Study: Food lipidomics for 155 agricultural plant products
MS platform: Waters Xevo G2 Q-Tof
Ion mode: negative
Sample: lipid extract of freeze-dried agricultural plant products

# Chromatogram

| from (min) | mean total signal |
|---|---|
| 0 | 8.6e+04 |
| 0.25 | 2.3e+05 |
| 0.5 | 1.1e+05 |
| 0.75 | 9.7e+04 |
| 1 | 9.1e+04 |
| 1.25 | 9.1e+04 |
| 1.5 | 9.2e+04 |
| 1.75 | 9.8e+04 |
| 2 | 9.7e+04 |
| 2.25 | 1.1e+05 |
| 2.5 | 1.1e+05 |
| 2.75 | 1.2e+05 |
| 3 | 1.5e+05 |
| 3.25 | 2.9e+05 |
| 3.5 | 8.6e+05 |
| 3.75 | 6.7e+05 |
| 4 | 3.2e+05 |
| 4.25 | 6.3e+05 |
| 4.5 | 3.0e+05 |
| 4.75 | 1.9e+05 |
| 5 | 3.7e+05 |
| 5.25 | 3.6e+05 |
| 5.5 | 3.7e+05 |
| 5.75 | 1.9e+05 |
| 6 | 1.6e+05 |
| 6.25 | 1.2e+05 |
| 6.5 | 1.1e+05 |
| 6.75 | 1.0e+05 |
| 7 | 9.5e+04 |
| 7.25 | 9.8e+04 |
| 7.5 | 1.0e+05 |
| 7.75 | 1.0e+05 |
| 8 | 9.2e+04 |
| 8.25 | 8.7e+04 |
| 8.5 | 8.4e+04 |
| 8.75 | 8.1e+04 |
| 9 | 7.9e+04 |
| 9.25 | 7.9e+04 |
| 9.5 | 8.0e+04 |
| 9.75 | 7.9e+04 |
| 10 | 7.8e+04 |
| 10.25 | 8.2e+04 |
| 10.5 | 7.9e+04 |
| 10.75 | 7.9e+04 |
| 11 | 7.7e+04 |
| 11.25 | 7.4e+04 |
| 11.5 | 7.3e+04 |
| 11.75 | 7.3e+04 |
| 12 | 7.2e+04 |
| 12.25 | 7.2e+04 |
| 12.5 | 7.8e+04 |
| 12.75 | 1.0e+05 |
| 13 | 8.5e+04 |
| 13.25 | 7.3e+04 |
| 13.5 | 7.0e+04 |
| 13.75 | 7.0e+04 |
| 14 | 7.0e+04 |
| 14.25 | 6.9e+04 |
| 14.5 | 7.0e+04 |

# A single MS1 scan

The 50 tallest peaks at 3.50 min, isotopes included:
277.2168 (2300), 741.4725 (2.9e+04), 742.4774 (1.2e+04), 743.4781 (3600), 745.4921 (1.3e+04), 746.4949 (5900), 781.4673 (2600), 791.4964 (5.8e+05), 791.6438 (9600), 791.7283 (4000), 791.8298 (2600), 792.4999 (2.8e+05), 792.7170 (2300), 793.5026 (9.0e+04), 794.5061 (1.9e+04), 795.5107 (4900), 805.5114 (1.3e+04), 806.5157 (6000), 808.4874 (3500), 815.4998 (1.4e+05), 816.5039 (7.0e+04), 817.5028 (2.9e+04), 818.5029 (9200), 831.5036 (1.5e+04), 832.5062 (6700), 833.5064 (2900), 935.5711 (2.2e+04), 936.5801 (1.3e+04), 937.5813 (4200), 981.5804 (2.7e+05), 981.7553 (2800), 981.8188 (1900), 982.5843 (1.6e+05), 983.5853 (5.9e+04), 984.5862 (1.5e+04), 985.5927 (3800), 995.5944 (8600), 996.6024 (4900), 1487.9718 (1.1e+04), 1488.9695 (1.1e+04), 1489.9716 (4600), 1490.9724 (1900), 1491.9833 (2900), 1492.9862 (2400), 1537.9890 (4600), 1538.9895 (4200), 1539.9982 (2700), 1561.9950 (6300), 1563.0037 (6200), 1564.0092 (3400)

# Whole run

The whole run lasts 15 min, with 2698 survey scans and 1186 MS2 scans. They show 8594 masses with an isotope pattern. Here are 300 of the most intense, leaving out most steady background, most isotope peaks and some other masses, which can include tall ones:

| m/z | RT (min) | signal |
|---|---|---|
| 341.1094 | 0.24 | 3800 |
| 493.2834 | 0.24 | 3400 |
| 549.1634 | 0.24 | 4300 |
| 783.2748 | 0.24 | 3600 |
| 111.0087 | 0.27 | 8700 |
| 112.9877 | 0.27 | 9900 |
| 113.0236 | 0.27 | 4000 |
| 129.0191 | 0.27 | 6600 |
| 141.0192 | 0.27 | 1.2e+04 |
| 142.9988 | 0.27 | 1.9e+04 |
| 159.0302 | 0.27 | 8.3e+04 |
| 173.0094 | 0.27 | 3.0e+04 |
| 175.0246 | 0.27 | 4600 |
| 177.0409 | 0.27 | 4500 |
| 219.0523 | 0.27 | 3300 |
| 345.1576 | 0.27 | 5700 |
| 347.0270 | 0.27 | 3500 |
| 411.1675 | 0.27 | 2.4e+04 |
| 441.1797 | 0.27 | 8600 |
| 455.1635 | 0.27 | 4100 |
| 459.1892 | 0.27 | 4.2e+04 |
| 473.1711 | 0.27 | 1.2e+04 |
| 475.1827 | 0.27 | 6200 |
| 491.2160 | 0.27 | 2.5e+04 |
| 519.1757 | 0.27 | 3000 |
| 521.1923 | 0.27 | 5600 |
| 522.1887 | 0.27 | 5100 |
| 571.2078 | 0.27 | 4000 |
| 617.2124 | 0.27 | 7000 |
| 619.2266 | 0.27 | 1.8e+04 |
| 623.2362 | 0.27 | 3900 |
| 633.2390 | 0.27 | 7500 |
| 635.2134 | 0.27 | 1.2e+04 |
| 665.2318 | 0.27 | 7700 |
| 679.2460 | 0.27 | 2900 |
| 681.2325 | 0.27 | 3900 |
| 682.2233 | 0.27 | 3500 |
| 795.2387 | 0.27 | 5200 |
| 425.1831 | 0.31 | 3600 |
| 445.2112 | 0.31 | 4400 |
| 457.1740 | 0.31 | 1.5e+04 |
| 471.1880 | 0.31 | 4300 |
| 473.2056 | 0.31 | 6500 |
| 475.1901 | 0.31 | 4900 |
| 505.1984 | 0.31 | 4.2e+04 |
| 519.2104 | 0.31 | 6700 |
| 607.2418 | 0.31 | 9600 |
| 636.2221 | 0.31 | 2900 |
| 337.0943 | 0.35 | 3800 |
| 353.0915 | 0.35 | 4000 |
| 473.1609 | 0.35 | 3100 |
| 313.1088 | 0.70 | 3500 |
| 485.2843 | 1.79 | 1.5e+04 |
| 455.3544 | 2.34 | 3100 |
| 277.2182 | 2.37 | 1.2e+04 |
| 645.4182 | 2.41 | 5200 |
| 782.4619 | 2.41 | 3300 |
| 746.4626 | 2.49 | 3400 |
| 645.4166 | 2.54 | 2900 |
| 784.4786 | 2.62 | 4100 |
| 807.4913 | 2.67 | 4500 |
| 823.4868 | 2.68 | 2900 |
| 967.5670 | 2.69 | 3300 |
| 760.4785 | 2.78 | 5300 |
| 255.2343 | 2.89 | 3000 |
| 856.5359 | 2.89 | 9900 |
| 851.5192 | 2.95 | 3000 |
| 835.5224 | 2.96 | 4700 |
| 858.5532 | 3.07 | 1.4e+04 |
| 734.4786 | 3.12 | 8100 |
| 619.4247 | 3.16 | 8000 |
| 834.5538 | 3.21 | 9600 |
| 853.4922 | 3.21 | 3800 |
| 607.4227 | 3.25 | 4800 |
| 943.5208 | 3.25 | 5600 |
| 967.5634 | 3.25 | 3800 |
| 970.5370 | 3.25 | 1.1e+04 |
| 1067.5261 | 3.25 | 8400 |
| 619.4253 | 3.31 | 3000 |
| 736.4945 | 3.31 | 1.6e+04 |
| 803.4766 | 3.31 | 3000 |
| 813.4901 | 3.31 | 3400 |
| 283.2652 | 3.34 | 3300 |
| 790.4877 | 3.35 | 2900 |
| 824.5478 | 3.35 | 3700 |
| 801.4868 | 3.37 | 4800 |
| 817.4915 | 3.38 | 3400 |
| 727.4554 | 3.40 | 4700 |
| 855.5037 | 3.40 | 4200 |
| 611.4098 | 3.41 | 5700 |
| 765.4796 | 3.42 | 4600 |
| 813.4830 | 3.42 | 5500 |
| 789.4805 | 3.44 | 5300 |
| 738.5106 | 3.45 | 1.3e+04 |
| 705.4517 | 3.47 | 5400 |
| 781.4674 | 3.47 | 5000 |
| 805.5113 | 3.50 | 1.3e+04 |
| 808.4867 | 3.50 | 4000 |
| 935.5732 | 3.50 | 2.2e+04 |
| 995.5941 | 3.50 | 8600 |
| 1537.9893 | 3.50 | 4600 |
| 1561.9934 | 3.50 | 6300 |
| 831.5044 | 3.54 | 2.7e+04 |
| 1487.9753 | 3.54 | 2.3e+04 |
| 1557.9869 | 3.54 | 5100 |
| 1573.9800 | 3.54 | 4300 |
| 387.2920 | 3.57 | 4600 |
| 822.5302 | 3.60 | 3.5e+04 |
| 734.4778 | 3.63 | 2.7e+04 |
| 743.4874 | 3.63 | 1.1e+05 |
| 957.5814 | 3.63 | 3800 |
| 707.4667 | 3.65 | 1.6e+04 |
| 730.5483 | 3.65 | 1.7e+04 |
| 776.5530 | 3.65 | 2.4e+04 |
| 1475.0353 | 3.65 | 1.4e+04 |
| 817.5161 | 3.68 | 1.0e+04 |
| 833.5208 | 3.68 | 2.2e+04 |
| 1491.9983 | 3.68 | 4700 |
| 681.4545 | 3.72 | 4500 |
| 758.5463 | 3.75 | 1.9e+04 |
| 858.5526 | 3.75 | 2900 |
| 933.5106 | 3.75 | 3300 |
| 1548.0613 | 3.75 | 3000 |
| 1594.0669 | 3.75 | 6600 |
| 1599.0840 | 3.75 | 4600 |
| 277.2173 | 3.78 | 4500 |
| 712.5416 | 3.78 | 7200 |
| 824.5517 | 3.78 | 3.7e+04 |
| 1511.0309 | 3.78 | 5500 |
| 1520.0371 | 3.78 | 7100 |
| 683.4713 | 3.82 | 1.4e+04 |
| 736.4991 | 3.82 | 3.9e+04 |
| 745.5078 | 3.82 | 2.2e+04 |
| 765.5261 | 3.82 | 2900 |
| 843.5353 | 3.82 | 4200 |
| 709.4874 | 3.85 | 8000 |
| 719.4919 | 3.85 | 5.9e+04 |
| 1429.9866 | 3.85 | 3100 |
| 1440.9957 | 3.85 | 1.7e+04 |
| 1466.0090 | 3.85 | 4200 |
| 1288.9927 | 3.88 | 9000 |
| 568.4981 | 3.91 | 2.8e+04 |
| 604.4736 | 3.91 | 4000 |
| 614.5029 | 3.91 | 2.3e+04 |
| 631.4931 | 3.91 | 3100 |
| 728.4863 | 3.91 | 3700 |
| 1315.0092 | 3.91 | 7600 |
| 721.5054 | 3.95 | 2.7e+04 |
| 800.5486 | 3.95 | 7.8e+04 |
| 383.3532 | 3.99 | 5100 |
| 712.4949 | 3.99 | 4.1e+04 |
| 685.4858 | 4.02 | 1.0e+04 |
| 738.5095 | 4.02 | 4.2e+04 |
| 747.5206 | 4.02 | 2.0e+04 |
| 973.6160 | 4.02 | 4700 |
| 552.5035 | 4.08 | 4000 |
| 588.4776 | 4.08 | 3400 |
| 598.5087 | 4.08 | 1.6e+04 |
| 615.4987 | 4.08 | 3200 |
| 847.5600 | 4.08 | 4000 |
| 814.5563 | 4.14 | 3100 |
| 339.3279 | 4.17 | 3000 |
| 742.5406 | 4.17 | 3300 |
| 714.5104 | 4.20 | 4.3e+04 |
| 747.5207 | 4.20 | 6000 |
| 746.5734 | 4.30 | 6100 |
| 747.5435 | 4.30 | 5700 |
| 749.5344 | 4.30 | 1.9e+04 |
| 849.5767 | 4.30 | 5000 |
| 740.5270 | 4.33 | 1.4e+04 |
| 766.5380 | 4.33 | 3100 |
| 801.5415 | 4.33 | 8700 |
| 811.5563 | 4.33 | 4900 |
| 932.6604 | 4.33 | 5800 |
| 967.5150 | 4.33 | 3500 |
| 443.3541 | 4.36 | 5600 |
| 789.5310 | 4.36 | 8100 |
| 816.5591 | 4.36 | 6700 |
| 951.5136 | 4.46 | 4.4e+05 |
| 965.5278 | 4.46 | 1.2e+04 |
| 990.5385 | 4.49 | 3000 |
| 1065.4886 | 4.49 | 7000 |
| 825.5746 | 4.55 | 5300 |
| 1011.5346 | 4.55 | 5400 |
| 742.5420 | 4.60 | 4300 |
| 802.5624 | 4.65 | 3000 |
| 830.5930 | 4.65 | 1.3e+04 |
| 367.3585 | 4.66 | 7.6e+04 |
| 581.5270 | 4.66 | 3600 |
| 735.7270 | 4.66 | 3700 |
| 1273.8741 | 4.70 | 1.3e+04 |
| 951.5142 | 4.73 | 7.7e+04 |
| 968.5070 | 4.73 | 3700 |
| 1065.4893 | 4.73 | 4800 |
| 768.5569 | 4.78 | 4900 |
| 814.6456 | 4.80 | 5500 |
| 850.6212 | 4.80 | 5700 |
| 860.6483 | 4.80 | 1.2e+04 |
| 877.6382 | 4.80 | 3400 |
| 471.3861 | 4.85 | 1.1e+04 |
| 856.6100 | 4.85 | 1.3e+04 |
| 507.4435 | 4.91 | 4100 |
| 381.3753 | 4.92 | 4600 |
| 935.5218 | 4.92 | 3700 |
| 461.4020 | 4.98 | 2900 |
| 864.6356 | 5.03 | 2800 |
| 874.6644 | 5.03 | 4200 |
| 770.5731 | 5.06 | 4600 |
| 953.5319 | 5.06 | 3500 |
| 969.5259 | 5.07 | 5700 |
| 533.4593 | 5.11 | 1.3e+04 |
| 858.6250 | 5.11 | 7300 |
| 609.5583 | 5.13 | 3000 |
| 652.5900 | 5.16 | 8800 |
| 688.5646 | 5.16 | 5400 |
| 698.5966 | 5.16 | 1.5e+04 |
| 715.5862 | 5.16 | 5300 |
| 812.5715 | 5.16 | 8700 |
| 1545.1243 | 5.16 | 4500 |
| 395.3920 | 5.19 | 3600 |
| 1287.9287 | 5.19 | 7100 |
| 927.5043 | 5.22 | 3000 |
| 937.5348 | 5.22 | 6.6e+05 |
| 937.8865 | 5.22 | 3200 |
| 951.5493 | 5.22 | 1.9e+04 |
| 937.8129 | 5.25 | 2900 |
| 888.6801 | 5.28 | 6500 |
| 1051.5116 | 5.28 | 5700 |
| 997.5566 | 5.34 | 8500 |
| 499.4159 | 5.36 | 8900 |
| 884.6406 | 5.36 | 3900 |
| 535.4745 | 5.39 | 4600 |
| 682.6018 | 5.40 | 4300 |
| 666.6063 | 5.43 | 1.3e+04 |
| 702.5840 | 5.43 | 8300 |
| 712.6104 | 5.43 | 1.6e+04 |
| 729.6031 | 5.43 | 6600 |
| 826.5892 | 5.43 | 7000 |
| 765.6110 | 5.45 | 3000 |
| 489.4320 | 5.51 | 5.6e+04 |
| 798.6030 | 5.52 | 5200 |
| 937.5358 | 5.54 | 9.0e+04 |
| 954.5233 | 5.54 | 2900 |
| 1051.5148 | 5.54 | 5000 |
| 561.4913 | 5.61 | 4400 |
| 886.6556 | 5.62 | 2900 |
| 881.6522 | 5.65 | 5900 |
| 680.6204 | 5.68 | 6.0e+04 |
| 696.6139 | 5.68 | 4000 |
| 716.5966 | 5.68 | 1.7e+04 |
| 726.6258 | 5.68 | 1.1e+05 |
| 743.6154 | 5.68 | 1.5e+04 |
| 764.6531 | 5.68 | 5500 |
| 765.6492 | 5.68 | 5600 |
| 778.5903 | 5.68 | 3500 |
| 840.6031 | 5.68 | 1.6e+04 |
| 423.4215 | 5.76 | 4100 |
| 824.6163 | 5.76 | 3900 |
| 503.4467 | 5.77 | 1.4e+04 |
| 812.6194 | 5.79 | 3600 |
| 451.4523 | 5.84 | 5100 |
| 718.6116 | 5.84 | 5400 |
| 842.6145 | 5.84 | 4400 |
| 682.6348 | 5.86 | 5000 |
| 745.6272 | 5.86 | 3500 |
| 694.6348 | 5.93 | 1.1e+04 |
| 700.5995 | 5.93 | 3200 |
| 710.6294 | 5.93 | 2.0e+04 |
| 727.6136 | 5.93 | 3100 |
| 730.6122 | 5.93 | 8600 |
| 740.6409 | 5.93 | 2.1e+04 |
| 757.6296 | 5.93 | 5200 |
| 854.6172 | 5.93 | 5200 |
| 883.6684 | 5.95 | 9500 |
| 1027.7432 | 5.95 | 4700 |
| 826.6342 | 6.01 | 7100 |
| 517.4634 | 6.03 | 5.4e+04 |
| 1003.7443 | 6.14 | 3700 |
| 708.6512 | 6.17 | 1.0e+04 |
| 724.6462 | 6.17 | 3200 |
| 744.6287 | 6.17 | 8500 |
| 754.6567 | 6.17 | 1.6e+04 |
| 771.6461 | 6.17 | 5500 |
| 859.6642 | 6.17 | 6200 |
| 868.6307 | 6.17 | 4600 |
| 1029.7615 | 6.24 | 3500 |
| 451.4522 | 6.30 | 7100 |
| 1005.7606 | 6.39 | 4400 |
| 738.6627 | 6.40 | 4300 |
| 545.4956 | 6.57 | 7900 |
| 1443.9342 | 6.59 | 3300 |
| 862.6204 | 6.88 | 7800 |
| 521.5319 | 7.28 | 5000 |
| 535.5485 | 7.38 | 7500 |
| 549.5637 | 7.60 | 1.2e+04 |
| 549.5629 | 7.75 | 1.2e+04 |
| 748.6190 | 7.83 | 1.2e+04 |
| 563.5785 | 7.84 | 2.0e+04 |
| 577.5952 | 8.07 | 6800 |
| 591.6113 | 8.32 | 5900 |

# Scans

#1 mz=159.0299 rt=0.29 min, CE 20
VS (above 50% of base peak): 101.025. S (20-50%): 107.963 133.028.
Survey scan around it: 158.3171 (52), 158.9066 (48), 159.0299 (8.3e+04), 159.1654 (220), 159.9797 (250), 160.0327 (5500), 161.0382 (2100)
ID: C6H7O5-; most likely C6H8O5 as [M-H]-. No structure assigned. (p = 0.77).
Chance of each structure for C6H8O5 [M-H]-:
- 2,3-dihydroxy-4,5-dioxohexanal, CC(=O)C(=O)C(O)C(O)C=O (0.11)
- none of these (0.89)
Assigned peaks:
- 101.025: C4H5O3- (C2H2O2 lost)

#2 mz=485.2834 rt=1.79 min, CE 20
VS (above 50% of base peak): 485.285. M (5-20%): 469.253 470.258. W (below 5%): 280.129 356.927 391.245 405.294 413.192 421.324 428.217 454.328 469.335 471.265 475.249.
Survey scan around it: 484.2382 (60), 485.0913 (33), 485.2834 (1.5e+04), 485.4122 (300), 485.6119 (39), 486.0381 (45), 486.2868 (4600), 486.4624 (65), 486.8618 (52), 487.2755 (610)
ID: [M-H]- of C29H43O4P; best candidate, uncertain: CC(C)(C)c1cc2c(c(C(C)(C)C)c1)OP(=O)(O)Oc1c(cc(C(C)(C)C)cc1C(C)(C)C)C2. This scan alone may not settle the call. (p = 0.58).
Chance of each structure for C29H43O4P [M-H]-:
- CC(C)(C)c1cc2c(c(C(C)(C)C)c1)OP(=O)(O)Oc1c(cc(C(C)(C)C)cc1C(C)(C)C)C2 (0.58)
- none of these (0.42)
Assigned peaks:
- 485.285: C29H42O4P- (precursor)
- 471.265: C28H40O4P- (CH2 lost)
- 469.253: C28H38O4P- (CH4 lost)
- 413.192: C24H30O4P- (C5H12 lost)
- 391.245: C23H36O3P- (C6H6O lost)

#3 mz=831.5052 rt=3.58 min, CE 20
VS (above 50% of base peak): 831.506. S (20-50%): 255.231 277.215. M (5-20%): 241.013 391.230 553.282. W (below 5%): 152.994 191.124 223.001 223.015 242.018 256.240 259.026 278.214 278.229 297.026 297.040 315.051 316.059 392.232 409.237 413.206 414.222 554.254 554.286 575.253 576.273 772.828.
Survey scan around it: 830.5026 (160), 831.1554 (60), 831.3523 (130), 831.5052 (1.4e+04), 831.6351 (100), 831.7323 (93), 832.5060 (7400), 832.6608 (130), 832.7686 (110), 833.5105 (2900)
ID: [M-H]- of PI 16:0_18:3, C43H77O13P (rule-based lipid annotation). Chain lengths come from the fragments; sn-positions and double-bond positions are open.
Assigned peaks:
- 831.506: C43H76O13P- (precursor)
- 277.215: C18H29O2-
- 259.026: C13H7O6-
- 255.231: C16H31O2-
- 223.001: C6H8O7P-

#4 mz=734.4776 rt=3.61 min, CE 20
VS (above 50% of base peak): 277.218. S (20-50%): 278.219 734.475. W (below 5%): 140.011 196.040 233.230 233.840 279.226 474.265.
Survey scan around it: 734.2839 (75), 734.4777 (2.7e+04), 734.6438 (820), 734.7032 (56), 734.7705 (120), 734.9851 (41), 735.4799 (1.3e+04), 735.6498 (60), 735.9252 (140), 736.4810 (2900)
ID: PE 18:3_18:3, C41H70NO8P, [M-H]-; phosphatidylethanolamine by its class-specific fragments. Chain lengths come from the fragments; sn-positions and double-bond positions are open.
Assigned peaks:
- 734.475: C41H69NO8P- (precursor)
- 277.218: C18H29O2-

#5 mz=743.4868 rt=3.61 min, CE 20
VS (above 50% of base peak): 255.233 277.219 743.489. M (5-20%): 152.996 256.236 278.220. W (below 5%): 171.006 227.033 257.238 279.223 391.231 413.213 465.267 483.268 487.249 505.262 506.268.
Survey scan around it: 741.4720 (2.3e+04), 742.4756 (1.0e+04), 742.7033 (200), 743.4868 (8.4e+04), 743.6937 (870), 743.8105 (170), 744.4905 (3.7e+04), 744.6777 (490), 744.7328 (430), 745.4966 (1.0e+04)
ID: phosphatidylglycerol (or its isomer BMP); PG 16:0_18:3; C40H73O10P; [M-H]-. Chain lengths come from the fragments; sn-positions and double-bond positions are open.
Assigned peaks:
- 743.489: C40H72O10P- (precursor)
- 277.219: C18H29O2-
- 255.233: C16H31O2-
- 152.996: C3H6O5P-

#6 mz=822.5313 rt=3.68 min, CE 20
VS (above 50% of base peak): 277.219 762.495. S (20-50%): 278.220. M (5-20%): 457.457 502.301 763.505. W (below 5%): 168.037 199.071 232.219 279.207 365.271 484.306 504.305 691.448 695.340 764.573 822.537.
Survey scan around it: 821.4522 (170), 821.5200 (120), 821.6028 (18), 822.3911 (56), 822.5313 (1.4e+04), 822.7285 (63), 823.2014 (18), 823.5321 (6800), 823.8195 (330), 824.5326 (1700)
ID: PC 18:3_18:3, C44H76NO8P, [M+HCOO]- (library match).
Assigned peaks:
- 822.537: C45H77NO10P- (precursor)
- 277.219: C18H29O2-

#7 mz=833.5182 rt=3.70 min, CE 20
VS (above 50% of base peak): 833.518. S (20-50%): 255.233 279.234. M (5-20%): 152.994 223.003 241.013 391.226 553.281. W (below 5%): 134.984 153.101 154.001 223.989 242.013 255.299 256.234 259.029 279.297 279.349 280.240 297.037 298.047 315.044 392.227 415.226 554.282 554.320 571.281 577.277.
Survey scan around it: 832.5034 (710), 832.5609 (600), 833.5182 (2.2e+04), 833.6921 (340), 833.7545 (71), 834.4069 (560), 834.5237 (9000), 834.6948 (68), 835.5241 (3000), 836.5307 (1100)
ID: PI 16:0_18:2, C43H79O13P, [M-H]-; phosphatidylinositol by its class-specific fragments. Double-bond positions are not determined.
Assigned peaks:
- 833.518: C43H78O13P- (precursor)
- 577.277: C27H46O11P-
- 553.281: C25H46O11P-
- 279.234: C18H31O2-
- 255.233: C16H31O2-

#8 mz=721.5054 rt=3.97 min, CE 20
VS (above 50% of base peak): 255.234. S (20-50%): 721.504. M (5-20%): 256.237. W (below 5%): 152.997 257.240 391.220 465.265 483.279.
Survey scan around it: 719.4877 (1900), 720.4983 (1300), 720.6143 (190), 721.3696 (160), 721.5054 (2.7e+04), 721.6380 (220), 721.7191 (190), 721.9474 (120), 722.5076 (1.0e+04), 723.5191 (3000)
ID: Level 3: PG 16:0_16:0 | C38H75O10P | [M-H]-. Branching and the place of the chain on the backbone are not determined.
Assigned peaks:
- 721.504: C38H74O10P- (precursor)
- 255.234: C16H31O2-

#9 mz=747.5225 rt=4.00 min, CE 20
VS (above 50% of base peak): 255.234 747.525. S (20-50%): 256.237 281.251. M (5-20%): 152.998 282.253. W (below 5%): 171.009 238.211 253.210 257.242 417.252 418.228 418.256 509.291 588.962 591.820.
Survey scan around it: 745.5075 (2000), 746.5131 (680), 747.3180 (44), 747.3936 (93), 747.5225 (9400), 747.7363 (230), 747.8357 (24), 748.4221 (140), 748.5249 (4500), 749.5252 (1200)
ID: The fragments point to phosphatidylglycerol (or its isomer BMP): PG 16:0_18:1, C40H77O10P, [M-H]-. Chain lengths come from the fragments; sn-positions and double-bond positions are open.
Assigned peaks:
- 747.525: C40H76O10P- (precursor)
- 509.291: C24H46O9P-
- 281.251: C18H33O2-
- 255.234: C16H31O2-

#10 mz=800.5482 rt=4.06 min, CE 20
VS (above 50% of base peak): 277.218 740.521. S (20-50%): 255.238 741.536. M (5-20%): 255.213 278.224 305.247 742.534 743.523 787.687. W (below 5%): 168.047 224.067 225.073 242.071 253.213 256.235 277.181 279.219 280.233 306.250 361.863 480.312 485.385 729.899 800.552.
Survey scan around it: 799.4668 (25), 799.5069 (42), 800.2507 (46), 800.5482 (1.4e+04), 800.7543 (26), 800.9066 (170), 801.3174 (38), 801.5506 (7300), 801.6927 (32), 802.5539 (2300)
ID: C43H79NO10P-; most likely C42H78NO8P as [M+HCOO]-. No structure assigned. (p = 0.99).
Assigned peaks:
- 800.552: C43H79NO10P- (precursor)
- 743.523: C41H76O9P- (C2H3NO lost)
- 742.534: C41H77NO8P- (C2H2O2 lost)
- 740.521: C41H75NO8P- (C2H4O2 lost)
- 305.247: C20H33O2-
- 277.218: C18H29O2-
- 255.213: C19H27-

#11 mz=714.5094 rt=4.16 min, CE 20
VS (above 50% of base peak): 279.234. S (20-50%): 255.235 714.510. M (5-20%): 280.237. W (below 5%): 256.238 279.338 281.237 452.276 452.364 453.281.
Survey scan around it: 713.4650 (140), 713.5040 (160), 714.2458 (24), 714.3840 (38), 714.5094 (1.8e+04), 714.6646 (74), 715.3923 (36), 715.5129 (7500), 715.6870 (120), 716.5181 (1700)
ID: C39H73NO8P-; most likely C39H74NO8P as [M-H]-. No structure assigned. (p = 1.00).
Assigned peaks:
- 714.510: C39H73NO8P- (precursor)
- 279.234: C18H31O2-
- 255.235: C16H31O2-

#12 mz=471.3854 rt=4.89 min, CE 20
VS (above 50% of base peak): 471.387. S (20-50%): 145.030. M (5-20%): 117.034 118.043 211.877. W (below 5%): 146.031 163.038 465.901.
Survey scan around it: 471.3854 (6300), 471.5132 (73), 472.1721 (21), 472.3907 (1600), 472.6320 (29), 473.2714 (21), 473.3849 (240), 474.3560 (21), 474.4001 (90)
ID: Likely docosyl 3-(4-hydroxyphenyl)prop-2-enoate, CCCCCCCCCCCCCCCCCCCCCCOC(=O)C=Cc1ccc(O)cc1 or a close isomer (C31H52O3, [M-H]-). (p = 0.72).
Assigned peaks:
- 471.387: C31H51O3- (precursor)
- 145.030: C9H5O2-
- 117.034: C8H5O-

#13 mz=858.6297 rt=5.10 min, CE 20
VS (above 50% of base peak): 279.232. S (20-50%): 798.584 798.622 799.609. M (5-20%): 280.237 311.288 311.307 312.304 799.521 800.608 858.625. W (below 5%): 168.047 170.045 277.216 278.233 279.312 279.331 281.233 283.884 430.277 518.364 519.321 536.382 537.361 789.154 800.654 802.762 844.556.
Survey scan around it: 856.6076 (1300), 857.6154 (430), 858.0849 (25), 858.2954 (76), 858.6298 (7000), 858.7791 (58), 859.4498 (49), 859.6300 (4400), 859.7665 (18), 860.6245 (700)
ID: [M+HCOO]- of PC 38:2, C46H88NO8P. (p = 0.99).
Assigned peaks:
- 858.625: C47H89NO10P- (precursor)
- 279.232: C18H31O2-

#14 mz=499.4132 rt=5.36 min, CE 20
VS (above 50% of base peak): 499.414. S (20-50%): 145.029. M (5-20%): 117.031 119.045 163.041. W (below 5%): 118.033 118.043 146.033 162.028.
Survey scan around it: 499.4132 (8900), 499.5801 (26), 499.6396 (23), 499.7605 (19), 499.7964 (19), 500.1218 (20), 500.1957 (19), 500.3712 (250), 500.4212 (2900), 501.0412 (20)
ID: Likely tetracosyl 3-(4-hydroxyphenyl)prop-2-enoate, CCCCCCCCCCCCCCCCCCCCCCCCOC(=O)C=Cc1ccc(O)cc1 or a close isomer (C33H56O3, [M-H]-). (p = 0.76).
Assigned peaks:
- 499.414: C33H55O3- (precursor)
- 163.041: C9H7O3-
- 145.029: C9H5O2-

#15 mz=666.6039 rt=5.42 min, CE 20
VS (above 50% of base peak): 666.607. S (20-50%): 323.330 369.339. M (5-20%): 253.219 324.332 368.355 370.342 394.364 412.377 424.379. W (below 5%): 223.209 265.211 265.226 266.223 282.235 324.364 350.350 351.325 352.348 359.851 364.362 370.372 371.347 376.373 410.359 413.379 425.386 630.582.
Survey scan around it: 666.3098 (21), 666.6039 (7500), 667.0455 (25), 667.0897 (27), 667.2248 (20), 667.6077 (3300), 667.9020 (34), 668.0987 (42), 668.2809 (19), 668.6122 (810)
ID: A weak lead: Cer 41:1;O4, C41H81NO5, [M-H]-. (p = 0.57).
Assigned peaks:
- 666.607: C41H80NO5- (precursor)
- 630.582: C41H76NO3- (2 H2O lost)
- 424.379: C26H50NO3-
- 412.377: C25H50NO3-
- 369.339: C23H45O3-
- 368.355: C23H46NO2-
- 364.362: C24H46NO-
- 351.325: C23H43O2-
- 324.364: C22H46N-
- 323.330: C22H43O-
- 253.219: C16H29O2-
- 223.209: C15H27O-

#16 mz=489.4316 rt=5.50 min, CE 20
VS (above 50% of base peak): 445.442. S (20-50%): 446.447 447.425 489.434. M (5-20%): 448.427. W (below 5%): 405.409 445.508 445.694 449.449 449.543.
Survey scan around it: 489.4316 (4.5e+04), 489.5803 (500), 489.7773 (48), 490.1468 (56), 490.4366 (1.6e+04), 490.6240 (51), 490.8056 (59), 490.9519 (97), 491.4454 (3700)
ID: C32H57O3-; most likely C32H58O3 as [M-H]-. No structure assigned. (p = 1.00).
Chance of each structure for C32H58O3 [M-H]-:
- CCCCCCCCCCCCCCCCCCCCCCCCCCCc1cc(O)cc(=O)o1 (in silico) (0.15)
- isotenuifolide, C=C1OC(=O)C(=CCCCCCCCCCCCCCCCCCCCCCCCCCC)C1O (0.03)
- none of these (0.82)
Assigned peaks:
- 489.434: C32H57O3- (precursor)
- 447.425: C30H55O2- (C2H2O lost)
- 445.442: C31H57O- (CO2 lost)

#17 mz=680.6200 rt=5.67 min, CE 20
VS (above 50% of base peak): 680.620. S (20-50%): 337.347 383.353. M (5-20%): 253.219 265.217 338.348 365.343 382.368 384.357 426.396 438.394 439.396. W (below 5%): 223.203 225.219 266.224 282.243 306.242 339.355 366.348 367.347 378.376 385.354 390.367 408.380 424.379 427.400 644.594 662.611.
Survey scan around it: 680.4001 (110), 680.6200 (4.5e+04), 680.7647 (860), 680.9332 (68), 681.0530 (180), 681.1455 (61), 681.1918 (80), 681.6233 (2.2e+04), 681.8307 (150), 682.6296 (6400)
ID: C42H82NO5-; most likely C42H83NO5 as [M-H]-. No structure assigned. (p = 1.00). Likely class: Sphingolipids.
Assigned peaks:
- 680.620: C42H82NO5- (precursor)
- 662.611: C42H80NO4- (H2O lost)
- 644.594: C42H78NO3- (2 H2O lost)
- 438.394: C27H52NO3-
- 426.396: C26H52NO3-
- 424.379: C26H50NO3-
- 383.353: C24H47O3-
- 382.368: C24H48NO2-
- 378.376: C25H48NO-
- 365.343: C24H45O2-
- 337.347: C23H45O-
- 282.243: C17H32NO2-
- 265.217: C17H29O2-
- 253.219: C16H29O2-

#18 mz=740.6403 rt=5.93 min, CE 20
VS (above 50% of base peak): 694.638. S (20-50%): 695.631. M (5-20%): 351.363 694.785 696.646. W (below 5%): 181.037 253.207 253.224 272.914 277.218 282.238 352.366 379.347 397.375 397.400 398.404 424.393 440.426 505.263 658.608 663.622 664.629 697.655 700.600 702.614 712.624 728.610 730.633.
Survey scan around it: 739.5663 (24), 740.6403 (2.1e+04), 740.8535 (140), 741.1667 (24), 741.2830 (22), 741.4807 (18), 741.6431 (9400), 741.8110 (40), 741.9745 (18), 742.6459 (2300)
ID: [M+HCOO]- of Cer 43:1;O4, C43H85NO5; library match, given at the level the spectrum supports. Only the total of carbons and double bonds is known.
Assigned peaks:
- 696.646: C43H86NO5- (CO2 lost)
- 694.638: C43H84NO5- (CH2O2 lost)
- 664.629: C42H82NO4- (C2H4O3 lost)
- 658.608: C43H80NO3-
- 398.404: C25H52NO2-
- 351.363: C24H47O-
- 277.218: C18H29O2-
- 181.037: C5H9O7-

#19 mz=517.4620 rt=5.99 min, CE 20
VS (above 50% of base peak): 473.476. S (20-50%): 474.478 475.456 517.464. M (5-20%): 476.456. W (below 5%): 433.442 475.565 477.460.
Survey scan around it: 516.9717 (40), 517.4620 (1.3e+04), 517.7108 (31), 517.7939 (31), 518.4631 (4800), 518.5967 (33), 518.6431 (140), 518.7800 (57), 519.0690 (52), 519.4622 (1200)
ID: C34H61O3-; most likely C34H62O3 as [M-H]-. No structure assigned. (p = 0.99). Likely class: Pyrans.
Chance of each structure for C34H62O3 [M-H]-:
- CCCCCCCCCCCCCCCCCCCCCCCCCCCCCc1cc(O)cc(=O)o1 (in silico) (0.13)
- CCCCCCCCCCCCCCCCCCCCCCCCCCC(C)Cc1cc(O)cc(=O)o1 (in silico) (0.03)
- none of these (0.84)
Assigned peaks:
- 517.464: C34H61O3- (precursor)
- 475.456: C32H59O2- (C2H2O lost)
- 473.476: C33H61O- (CO2 lost)

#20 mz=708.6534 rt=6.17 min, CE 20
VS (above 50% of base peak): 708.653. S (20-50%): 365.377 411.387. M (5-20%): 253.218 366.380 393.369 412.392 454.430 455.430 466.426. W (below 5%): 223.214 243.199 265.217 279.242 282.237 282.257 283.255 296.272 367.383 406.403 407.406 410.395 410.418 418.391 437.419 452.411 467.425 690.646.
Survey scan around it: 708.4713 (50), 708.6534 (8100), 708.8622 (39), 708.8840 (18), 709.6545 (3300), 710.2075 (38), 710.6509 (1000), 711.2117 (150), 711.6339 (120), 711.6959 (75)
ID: A weak lead: Cer 44:1;O4, C44H87NO5, [M-H]-. (p = 0.56).
Assigned peaks:
- 708.653: C44H86NO5- (precursor)
- 690.646: C44H84NO4- (H2O lost)
- 466.426: C29H56NO3-
- 454.430: C28H56NO3-
- 452.411: C28H54NO3-
- 411.387: C26H51O3-
- 406.403: C27H52NO-
- 365.377: C25H49O-
- 265.217: C17H29O2-
- 253.218: C16H29O2-
- 243.199: C14H27O3-

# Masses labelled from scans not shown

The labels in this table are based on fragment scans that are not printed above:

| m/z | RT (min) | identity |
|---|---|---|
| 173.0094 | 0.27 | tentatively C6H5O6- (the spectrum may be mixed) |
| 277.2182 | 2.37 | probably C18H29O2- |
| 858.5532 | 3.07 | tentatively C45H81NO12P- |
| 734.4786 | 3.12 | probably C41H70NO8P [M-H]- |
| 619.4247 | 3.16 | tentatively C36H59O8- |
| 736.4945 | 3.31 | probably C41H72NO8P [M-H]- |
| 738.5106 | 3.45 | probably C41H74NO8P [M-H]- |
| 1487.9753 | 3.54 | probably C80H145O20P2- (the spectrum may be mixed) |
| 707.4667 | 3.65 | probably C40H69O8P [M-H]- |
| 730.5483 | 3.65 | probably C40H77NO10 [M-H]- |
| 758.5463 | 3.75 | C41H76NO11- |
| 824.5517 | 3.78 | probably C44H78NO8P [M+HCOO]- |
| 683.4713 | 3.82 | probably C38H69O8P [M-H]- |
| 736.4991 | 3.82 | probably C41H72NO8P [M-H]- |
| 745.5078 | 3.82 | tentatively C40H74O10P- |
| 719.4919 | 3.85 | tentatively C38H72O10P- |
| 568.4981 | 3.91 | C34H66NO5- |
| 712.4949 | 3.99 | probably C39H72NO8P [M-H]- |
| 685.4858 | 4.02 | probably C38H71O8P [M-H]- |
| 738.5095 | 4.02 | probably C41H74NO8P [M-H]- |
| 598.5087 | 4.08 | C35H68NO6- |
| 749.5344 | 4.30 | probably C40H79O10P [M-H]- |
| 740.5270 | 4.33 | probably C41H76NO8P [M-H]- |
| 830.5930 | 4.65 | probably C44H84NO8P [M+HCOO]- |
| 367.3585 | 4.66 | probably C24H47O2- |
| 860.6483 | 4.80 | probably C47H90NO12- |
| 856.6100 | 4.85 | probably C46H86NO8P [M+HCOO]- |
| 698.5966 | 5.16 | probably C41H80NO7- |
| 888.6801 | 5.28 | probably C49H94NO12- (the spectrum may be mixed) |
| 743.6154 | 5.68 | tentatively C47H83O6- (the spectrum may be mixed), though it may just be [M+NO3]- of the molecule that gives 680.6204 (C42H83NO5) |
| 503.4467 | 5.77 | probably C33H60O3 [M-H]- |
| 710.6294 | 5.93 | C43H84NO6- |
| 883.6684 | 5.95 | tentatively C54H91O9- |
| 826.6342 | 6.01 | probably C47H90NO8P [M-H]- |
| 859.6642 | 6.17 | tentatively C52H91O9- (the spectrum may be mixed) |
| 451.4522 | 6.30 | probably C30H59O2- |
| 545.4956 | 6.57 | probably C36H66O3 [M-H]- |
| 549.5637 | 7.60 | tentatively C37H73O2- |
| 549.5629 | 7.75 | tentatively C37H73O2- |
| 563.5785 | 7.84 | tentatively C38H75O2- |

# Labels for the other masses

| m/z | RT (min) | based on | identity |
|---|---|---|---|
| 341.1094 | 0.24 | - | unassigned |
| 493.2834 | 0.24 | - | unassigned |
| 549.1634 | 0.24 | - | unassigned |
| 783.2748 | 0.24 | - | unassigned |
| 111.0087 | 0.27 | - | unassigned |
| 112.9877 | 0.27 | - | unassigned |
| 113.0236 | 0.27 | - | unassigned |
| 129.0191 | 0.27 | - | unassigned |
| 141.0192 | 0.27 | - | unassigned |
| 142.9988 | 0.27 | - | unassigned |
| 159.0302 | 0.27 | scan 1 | probably C6H8O5 [M-H]- |
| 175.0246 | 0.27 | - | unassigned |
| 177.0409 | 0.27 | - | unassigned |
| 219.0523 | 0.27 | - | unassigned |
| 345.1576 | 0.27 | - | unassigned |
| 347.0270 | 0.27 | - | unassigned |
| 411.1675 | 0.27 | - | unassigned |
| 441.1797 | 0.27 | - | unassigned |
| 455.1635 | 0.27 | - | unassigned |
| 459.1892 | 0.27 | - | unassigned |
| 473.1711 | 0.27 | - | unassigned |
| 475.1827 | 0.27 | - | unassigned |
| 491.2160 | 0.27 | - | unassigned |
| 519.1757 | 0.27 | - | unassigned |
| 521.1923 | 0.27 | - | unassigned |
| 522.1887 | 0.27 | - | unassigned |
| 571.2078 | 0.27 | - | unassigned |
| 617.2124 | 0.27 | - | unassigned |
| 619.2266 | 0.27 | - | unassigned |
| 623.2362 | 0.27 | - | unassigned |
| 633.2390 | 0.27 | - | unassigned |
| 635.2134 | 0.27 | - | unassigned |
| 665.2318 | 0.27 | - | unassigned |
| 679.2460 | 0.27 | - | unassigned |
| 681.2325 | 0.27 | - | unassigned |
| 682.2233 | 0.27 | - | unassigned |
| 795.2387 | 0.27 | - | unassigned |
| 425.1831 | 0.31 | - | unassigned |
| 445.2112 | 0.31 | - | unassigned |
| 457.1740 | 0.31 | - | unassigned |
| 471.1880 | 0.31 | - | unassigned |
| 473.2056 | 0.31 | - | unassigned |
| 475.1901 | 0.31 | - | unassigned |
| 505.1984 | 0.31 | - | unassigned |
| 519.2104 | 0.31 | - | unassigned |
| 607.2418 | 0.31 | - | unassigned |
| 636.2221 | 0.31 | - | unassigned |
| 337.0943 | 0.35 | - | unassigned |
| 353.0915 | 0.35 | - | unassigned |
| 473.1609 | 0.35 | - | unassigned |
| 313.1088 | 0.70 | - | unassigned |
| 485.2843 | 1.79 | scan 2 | tentatively CC(C)(C)c1cc2c(c(C(C)(C)C)c1)OP(=O)(O)Oc1c(cc(C(C)(C)C)cc1C(C)(C)C)C2, C29H43O4P [M-H]-, usually a lab contaminant |
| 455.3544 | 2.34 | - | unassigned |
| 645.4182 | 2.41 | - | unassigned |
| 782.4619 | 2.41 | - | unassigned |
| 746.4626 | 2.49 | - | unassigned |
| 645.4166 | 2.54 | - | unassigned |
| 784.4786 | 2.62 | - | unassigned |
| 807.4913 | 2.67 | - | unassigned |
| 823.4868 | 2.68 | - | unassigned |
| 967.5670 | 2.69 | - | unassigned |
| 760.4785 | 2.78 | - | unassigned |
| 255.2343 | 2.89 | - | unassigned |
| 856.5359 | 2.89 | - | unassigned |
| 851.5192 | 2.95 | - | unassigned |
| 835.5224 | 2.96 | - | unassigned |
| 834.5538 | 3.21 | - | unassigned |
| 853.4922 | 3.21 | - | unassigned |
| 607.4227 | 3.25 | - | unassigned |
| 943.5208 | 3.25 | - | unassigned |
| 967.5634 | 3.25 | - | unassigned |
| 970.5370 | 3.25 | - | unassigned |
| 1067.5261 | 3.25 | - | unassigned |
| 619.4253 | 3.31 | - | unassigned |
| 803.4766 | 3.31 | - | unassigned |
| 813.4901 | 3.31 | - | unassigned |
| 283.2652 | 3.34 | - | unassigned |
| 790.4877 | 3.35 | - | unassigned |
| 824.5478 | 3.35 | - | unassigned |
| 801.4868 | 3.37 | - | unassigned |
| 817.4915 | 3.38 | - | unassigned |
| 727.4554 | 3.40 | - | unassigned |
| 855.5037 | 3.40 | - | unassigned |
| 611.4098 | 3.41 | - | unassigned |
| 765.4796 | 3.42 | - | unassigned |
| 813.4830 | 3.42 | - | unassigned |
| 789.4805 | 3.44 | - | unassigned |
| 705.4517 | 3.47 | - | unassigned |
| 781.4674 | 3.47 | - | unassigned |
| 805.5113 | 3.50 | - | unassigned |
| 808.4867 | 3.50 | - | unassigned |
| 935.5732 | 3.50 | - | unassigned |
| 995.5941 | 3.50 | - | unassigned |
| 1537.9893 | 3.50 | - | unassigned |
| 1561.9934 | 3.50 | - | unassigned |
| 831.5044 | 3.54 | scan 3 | PI 16:0_18:3, C43H77O13P [M-H]- |
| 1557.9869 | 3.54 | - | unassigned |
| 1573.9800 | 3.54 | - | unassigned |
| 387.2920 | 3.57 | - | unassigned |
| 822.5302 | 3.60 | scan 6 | putatively PC 18:3_18:3, C44H76NO8P [M+HCOO]- |
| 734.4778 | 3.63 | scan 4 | PE 18:3_18:3, C41H70NO8P [M-H]- |
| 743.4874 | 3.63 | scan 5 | PG 16:0_18:3 or its isomer BMP, C40H73O10P [M-H]- |
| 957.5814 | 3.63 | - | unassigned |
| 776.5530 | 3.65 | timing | probably [M+HCOO]- of the molecule that gives 730.5483 (C40H77NO10) |
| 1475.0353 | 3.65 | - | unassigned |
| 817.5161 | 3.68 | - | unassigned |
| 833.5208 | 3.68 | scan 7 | PI 16:0_18:2, C43H79O13P [M-H]- |
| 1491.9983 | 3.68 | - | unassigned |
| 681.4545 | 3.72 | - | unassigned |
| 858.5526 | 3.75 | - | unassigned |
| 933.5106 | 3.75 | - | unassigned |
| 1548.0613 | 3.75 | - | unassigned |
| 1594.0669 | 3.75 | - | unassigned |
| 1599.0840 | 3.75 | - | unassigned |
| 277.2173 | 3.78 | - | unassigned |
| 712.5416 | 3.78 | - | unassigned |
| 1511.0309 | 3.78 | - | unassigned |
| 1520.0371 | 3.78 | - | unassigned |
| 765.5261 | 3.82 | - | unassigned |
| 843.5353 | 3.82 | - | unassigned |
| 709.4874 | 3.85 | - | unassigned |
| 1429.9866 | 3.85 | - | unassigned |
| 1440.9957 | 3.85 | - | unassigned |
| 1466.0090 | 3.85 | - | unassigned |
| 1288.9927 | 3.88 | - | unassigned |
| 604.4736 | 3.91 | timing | probably [M+Cl]- of the molecule that gives 568.4981 (C34H67NO5) |
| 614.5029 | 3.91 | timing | probably [M+HCOO]- of the molecule that gives 568.4981 (C34H67NO5) |
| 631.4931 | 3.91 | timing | probably [M+NO3]- of the molecule that gives 568.4981 (C34H67NO5) |
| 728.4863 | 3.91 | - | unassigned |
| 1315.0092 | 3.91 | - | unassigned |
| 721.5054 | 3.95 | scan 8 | PG 16:0_16:0 or its isomer BMP, C38H75O10P [M-H]- |
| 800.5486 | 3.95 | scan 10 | probably C42H78NO8P [M+HCOO]- |
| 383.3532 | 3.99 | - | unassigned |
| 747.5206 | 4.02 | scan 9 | PG 16:0_18:1 or its isomer BMP, C40H77O10P [M-H]- |
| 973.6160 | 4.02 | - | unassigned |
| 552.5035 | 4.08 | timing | probably [M-H]- of the molecule that gives 598.5087 (C34H67NO4) |
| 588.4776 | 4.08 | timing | probably [M+Cl]- of the molecule that gives 598.5087 (C34H67NO4) |
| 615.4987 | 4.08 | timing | probably [M+NO3]- of the molecule that gives 598.5087 (C34H67NO4) |
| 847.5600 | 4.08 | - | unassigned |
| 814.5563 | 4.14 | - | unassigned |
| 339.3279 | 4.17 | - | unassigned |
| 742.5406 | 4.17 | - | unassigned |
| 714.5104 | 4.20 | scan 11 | probably C39H74NO8P [M-H]- |
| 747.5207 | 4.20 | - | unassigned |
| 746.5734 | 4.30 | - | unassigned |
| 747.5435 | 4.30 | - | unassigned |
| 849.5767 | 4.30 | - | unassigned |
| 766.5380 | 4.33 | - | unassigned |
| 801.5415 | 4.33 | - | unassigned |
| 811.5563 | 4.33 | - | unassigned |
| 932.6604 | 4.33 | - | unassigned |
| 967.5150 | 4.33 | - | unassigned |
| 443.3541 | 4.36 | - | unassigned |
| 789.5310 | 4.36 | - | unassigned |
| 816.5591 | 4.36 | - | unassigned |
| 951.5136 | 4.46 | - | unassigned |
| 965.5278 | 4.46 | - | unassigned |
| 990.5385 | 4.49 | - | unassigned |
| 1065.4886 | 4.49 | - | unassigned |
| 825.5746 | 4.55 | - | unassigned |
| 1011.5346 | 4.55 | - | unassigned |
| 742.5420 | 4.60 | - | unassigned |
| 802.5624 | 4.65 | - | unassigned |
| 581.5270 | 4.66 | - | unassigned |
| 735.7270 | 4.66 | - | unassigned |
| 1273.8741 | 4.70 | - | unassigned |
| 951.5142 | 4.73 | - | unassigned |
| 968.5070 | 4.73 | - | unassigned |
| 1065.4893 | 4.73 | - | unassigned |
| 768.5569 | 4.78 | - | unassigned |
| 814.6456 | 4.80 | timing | probably [M-H]- of the molecule that gives 860.6483 (C46H89NO10) |
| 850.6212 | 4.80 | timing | probably [M+Cl]- of the molecule that gives 860.6483 (C46H89NO10) |
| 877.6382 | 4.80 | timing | probably [M+NO3]- of the molecule that gives 860.6483 (C46H89NO10) |
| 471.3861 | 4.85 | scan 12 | likely docosyl 3-(4-hydroxyphenyl)prop-2-enoate or an isomer, C31H52O3 [M-H]- |
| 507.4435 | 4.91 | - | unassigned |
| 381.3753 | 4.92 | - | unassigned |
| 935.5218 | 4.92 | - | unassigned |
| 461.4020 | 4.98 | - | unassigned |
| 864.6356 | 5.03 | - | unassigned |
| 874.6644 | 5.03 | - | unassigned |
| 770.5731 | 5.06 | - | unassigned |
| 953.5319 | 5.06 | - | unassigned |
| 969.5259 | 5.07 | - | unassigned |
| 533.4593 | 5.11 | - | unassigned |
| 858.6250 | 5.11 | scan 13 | PC 38:2, C46H88NO8P [M+HCOO]- |
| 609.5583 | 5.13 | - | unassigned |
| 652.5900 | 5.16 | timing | probably [M-H]- of the molecule that gives 698.5966 (C40H79NO5) |
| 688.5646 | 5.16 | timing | probably [M+Cl]- of the molecule that gives 698.5966 (C40H79NO5) |
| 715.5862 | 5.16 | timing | probably [M+NO3]- of the molecule that gives 698.5966 (C40H79NO5) |
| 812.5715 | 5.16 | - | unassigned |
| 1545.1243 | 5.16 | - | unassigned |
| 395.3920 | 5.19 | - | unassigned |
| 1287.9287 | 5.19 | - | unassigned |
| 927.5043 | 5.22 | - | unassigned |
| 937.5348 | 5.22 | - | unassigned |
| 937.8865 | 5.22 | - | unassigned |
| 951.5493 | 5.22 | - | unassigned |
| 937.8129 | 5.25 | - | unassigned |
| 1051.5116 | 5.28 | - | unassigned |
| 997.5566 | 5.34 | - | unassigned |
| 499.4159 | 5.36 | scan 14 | likely tetracosyl 3-(4-hydroxyphenyl)prop-2-enoate or an isomer, C33H56O3 [M-H]- |
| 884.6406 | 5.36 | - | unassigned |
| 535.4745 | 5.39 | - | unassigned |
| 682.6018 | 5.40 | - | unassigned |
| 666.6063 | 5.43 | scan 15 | tentatively Cer 41:1;O4, C41H81NO5 [M-H]- |
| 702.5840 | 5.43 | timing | probably [M+Cl]- of the molecule that gives 666.6063 (tentatively Cer 41:1;O4) |
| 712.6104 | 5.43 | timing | probably [M+HCOO]- of the molecule that gives 666.6063 (tentatively Cer 41:1;O4) |
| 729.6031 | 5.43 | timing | probably [M+NO3]- of the molecule that gives 666.6063 (tentatively Cer 41:1;O4) |
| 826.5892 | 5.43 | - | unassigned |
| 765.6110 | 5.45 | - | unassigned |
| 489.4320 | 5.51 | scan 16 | probably C32H58O3 [M-H]- |
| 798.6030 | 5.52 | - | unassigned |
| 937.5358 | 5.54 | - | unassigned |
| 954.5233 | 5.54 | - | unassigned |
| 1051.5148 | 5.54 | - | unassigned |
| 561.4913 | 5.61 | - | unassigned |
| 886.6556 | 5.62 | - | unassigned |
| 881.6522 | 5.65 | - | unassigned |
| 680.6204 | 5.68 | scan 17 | probably C42H83NO5 [M-H]- |
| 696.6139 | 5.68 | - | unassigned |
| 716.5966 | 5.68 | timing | probably [M+Cl]- of the molecule that gives 680.6204 (C42H83NO5) |
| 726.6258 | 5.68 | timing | probably [M+HCOO]- of the molecule that gives 680.6204 (C42H83NO5) |
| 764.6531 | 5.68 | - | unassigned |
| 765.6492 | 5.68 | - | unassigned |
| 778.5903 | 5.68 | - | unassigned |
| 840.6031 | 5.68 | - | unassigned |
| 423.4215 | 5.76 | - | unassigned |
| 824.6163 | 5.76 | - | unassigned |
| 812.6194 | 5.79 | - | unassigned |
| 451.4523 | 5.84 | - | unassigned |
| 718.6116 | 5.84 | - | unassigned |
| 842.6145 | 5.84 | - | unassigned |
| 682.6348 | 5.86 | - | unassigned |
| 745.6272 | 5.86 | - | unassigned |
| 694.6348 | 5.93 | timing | probably [M-H]- of the molecule that gives 740.6409 (putatively Cer 43:1;O4) |
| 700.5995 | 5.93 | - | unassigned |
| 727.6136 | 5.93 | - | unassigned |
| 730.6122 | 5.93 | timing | probably [M+Cl]- of the molecule that gives 740.6409 (putatively Cer 43:1;O4) |
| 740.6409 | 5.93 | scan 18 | putatively Cer 43:1;O4, C43H85NO5 [M+HCOO]- |
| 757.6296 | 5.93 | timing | probably [M+NO3]- of the molecule that gives 740.6409 (putatively Cer 43:1;O4) |
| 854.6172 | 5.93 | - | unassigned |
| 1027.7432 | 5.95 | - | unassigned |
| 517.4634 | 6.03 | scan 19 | probably C34H62O3 [M-H]- |
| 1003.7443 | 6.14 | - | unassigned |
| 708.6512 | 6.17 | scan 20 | tentatively Cer 44:1;O4, C44H87NO5 [M-H]- |
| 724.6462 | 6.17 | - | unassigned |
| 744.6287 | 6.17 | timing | probably [M+Cl]- of the molecule that gives 708.6512 (tentatively Cer 44:1;O4) |
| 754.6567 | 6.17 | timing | probably [M+HCOO]- of the molecule that gives 708.6512 (tentatively Cer 44:1;O4) |
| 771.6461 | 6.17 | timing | probably [M+NO3]- of the molecule that gives 708.6512 (tentatively Cer 44:1;O4) |
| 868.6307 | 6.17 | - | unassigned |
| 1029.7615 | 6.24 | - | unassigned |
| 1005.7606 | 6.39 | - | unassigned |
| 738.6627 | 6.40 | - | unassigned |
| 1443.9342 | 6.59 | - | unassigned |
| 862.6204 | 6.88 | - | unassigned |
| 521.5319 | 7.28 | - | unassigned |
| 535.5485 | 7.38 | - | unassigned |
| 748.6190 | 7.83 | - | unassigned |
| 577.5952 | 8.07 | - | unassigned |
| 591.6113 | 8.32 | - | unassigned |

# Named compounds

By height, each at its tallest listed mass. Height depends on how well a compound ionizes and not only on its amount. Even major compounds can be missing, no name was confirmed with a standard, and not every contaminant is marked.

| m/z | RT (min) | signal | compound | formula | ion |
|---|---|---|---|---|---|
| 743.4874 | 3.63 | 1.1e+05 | PG 16:0_18:3 or its isomer BMP | C40H73O10P | [M-H]- |
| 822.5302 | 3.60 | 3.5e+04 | putatively PC 18:3_18:3 | C44H76NO8P | [M+HCOO]- |
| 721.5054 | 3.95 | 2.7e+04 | PG 16:0_16:0 or its isomer BMP | C38H75O10P | [M-H]- |
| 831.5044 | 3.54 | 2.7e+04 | PI 16:0_18:3 | C43H77O13P | [M-H]- |
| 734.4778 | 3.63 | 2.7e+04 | PE 18:3_18:3 | C41H70NO8P | [M-H]- |
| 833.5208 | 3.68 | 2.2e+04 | PI 16:0_18:2 | C43H79O13P | [M-H]- |
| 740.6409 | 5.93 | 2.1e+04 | putatively Cer 43:1;O4 | C43H85NO5 | [M+HCOO]- |
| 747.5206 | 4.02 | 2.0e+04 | PG 16:0_18:1 or its isomer BMP | C40H77O10P | [M-H]- |
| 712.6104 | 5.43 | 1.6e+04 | tentatively Cer 41:1;O4 | C41H81NO5 | probably [M+HCOO]- |
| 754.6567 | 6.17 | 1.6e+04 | tentatively Cer 44:1;O4 | C44H87NO5 | probably [M+HCOO]- |
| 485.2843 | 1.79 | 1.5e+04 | tentatively CC(C)(C)c1cc2c(c(C(C)(C)C)c1)OP(=O)(O)Oc1c(cc(C(C)(C)C)cc1C(C)(C)C)C2, usually a lab contaminant | C29H43O4P | [M-H]- |
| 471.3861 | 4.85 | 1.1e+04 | likely docosyl 3-(4-hydroxyphenyl)prop-2-enoate or an isomer | C31H52O3 | [M-H]- |
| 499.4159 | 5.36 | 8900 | likely tetracosyl 3-(4-hydroxyphenyl)prop-2-enoate or an isomer | C33H56O3 | [M-H]- |
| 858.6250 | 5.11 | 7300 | PC 38:2 | C46H88NO8P | [M+HCOO]- |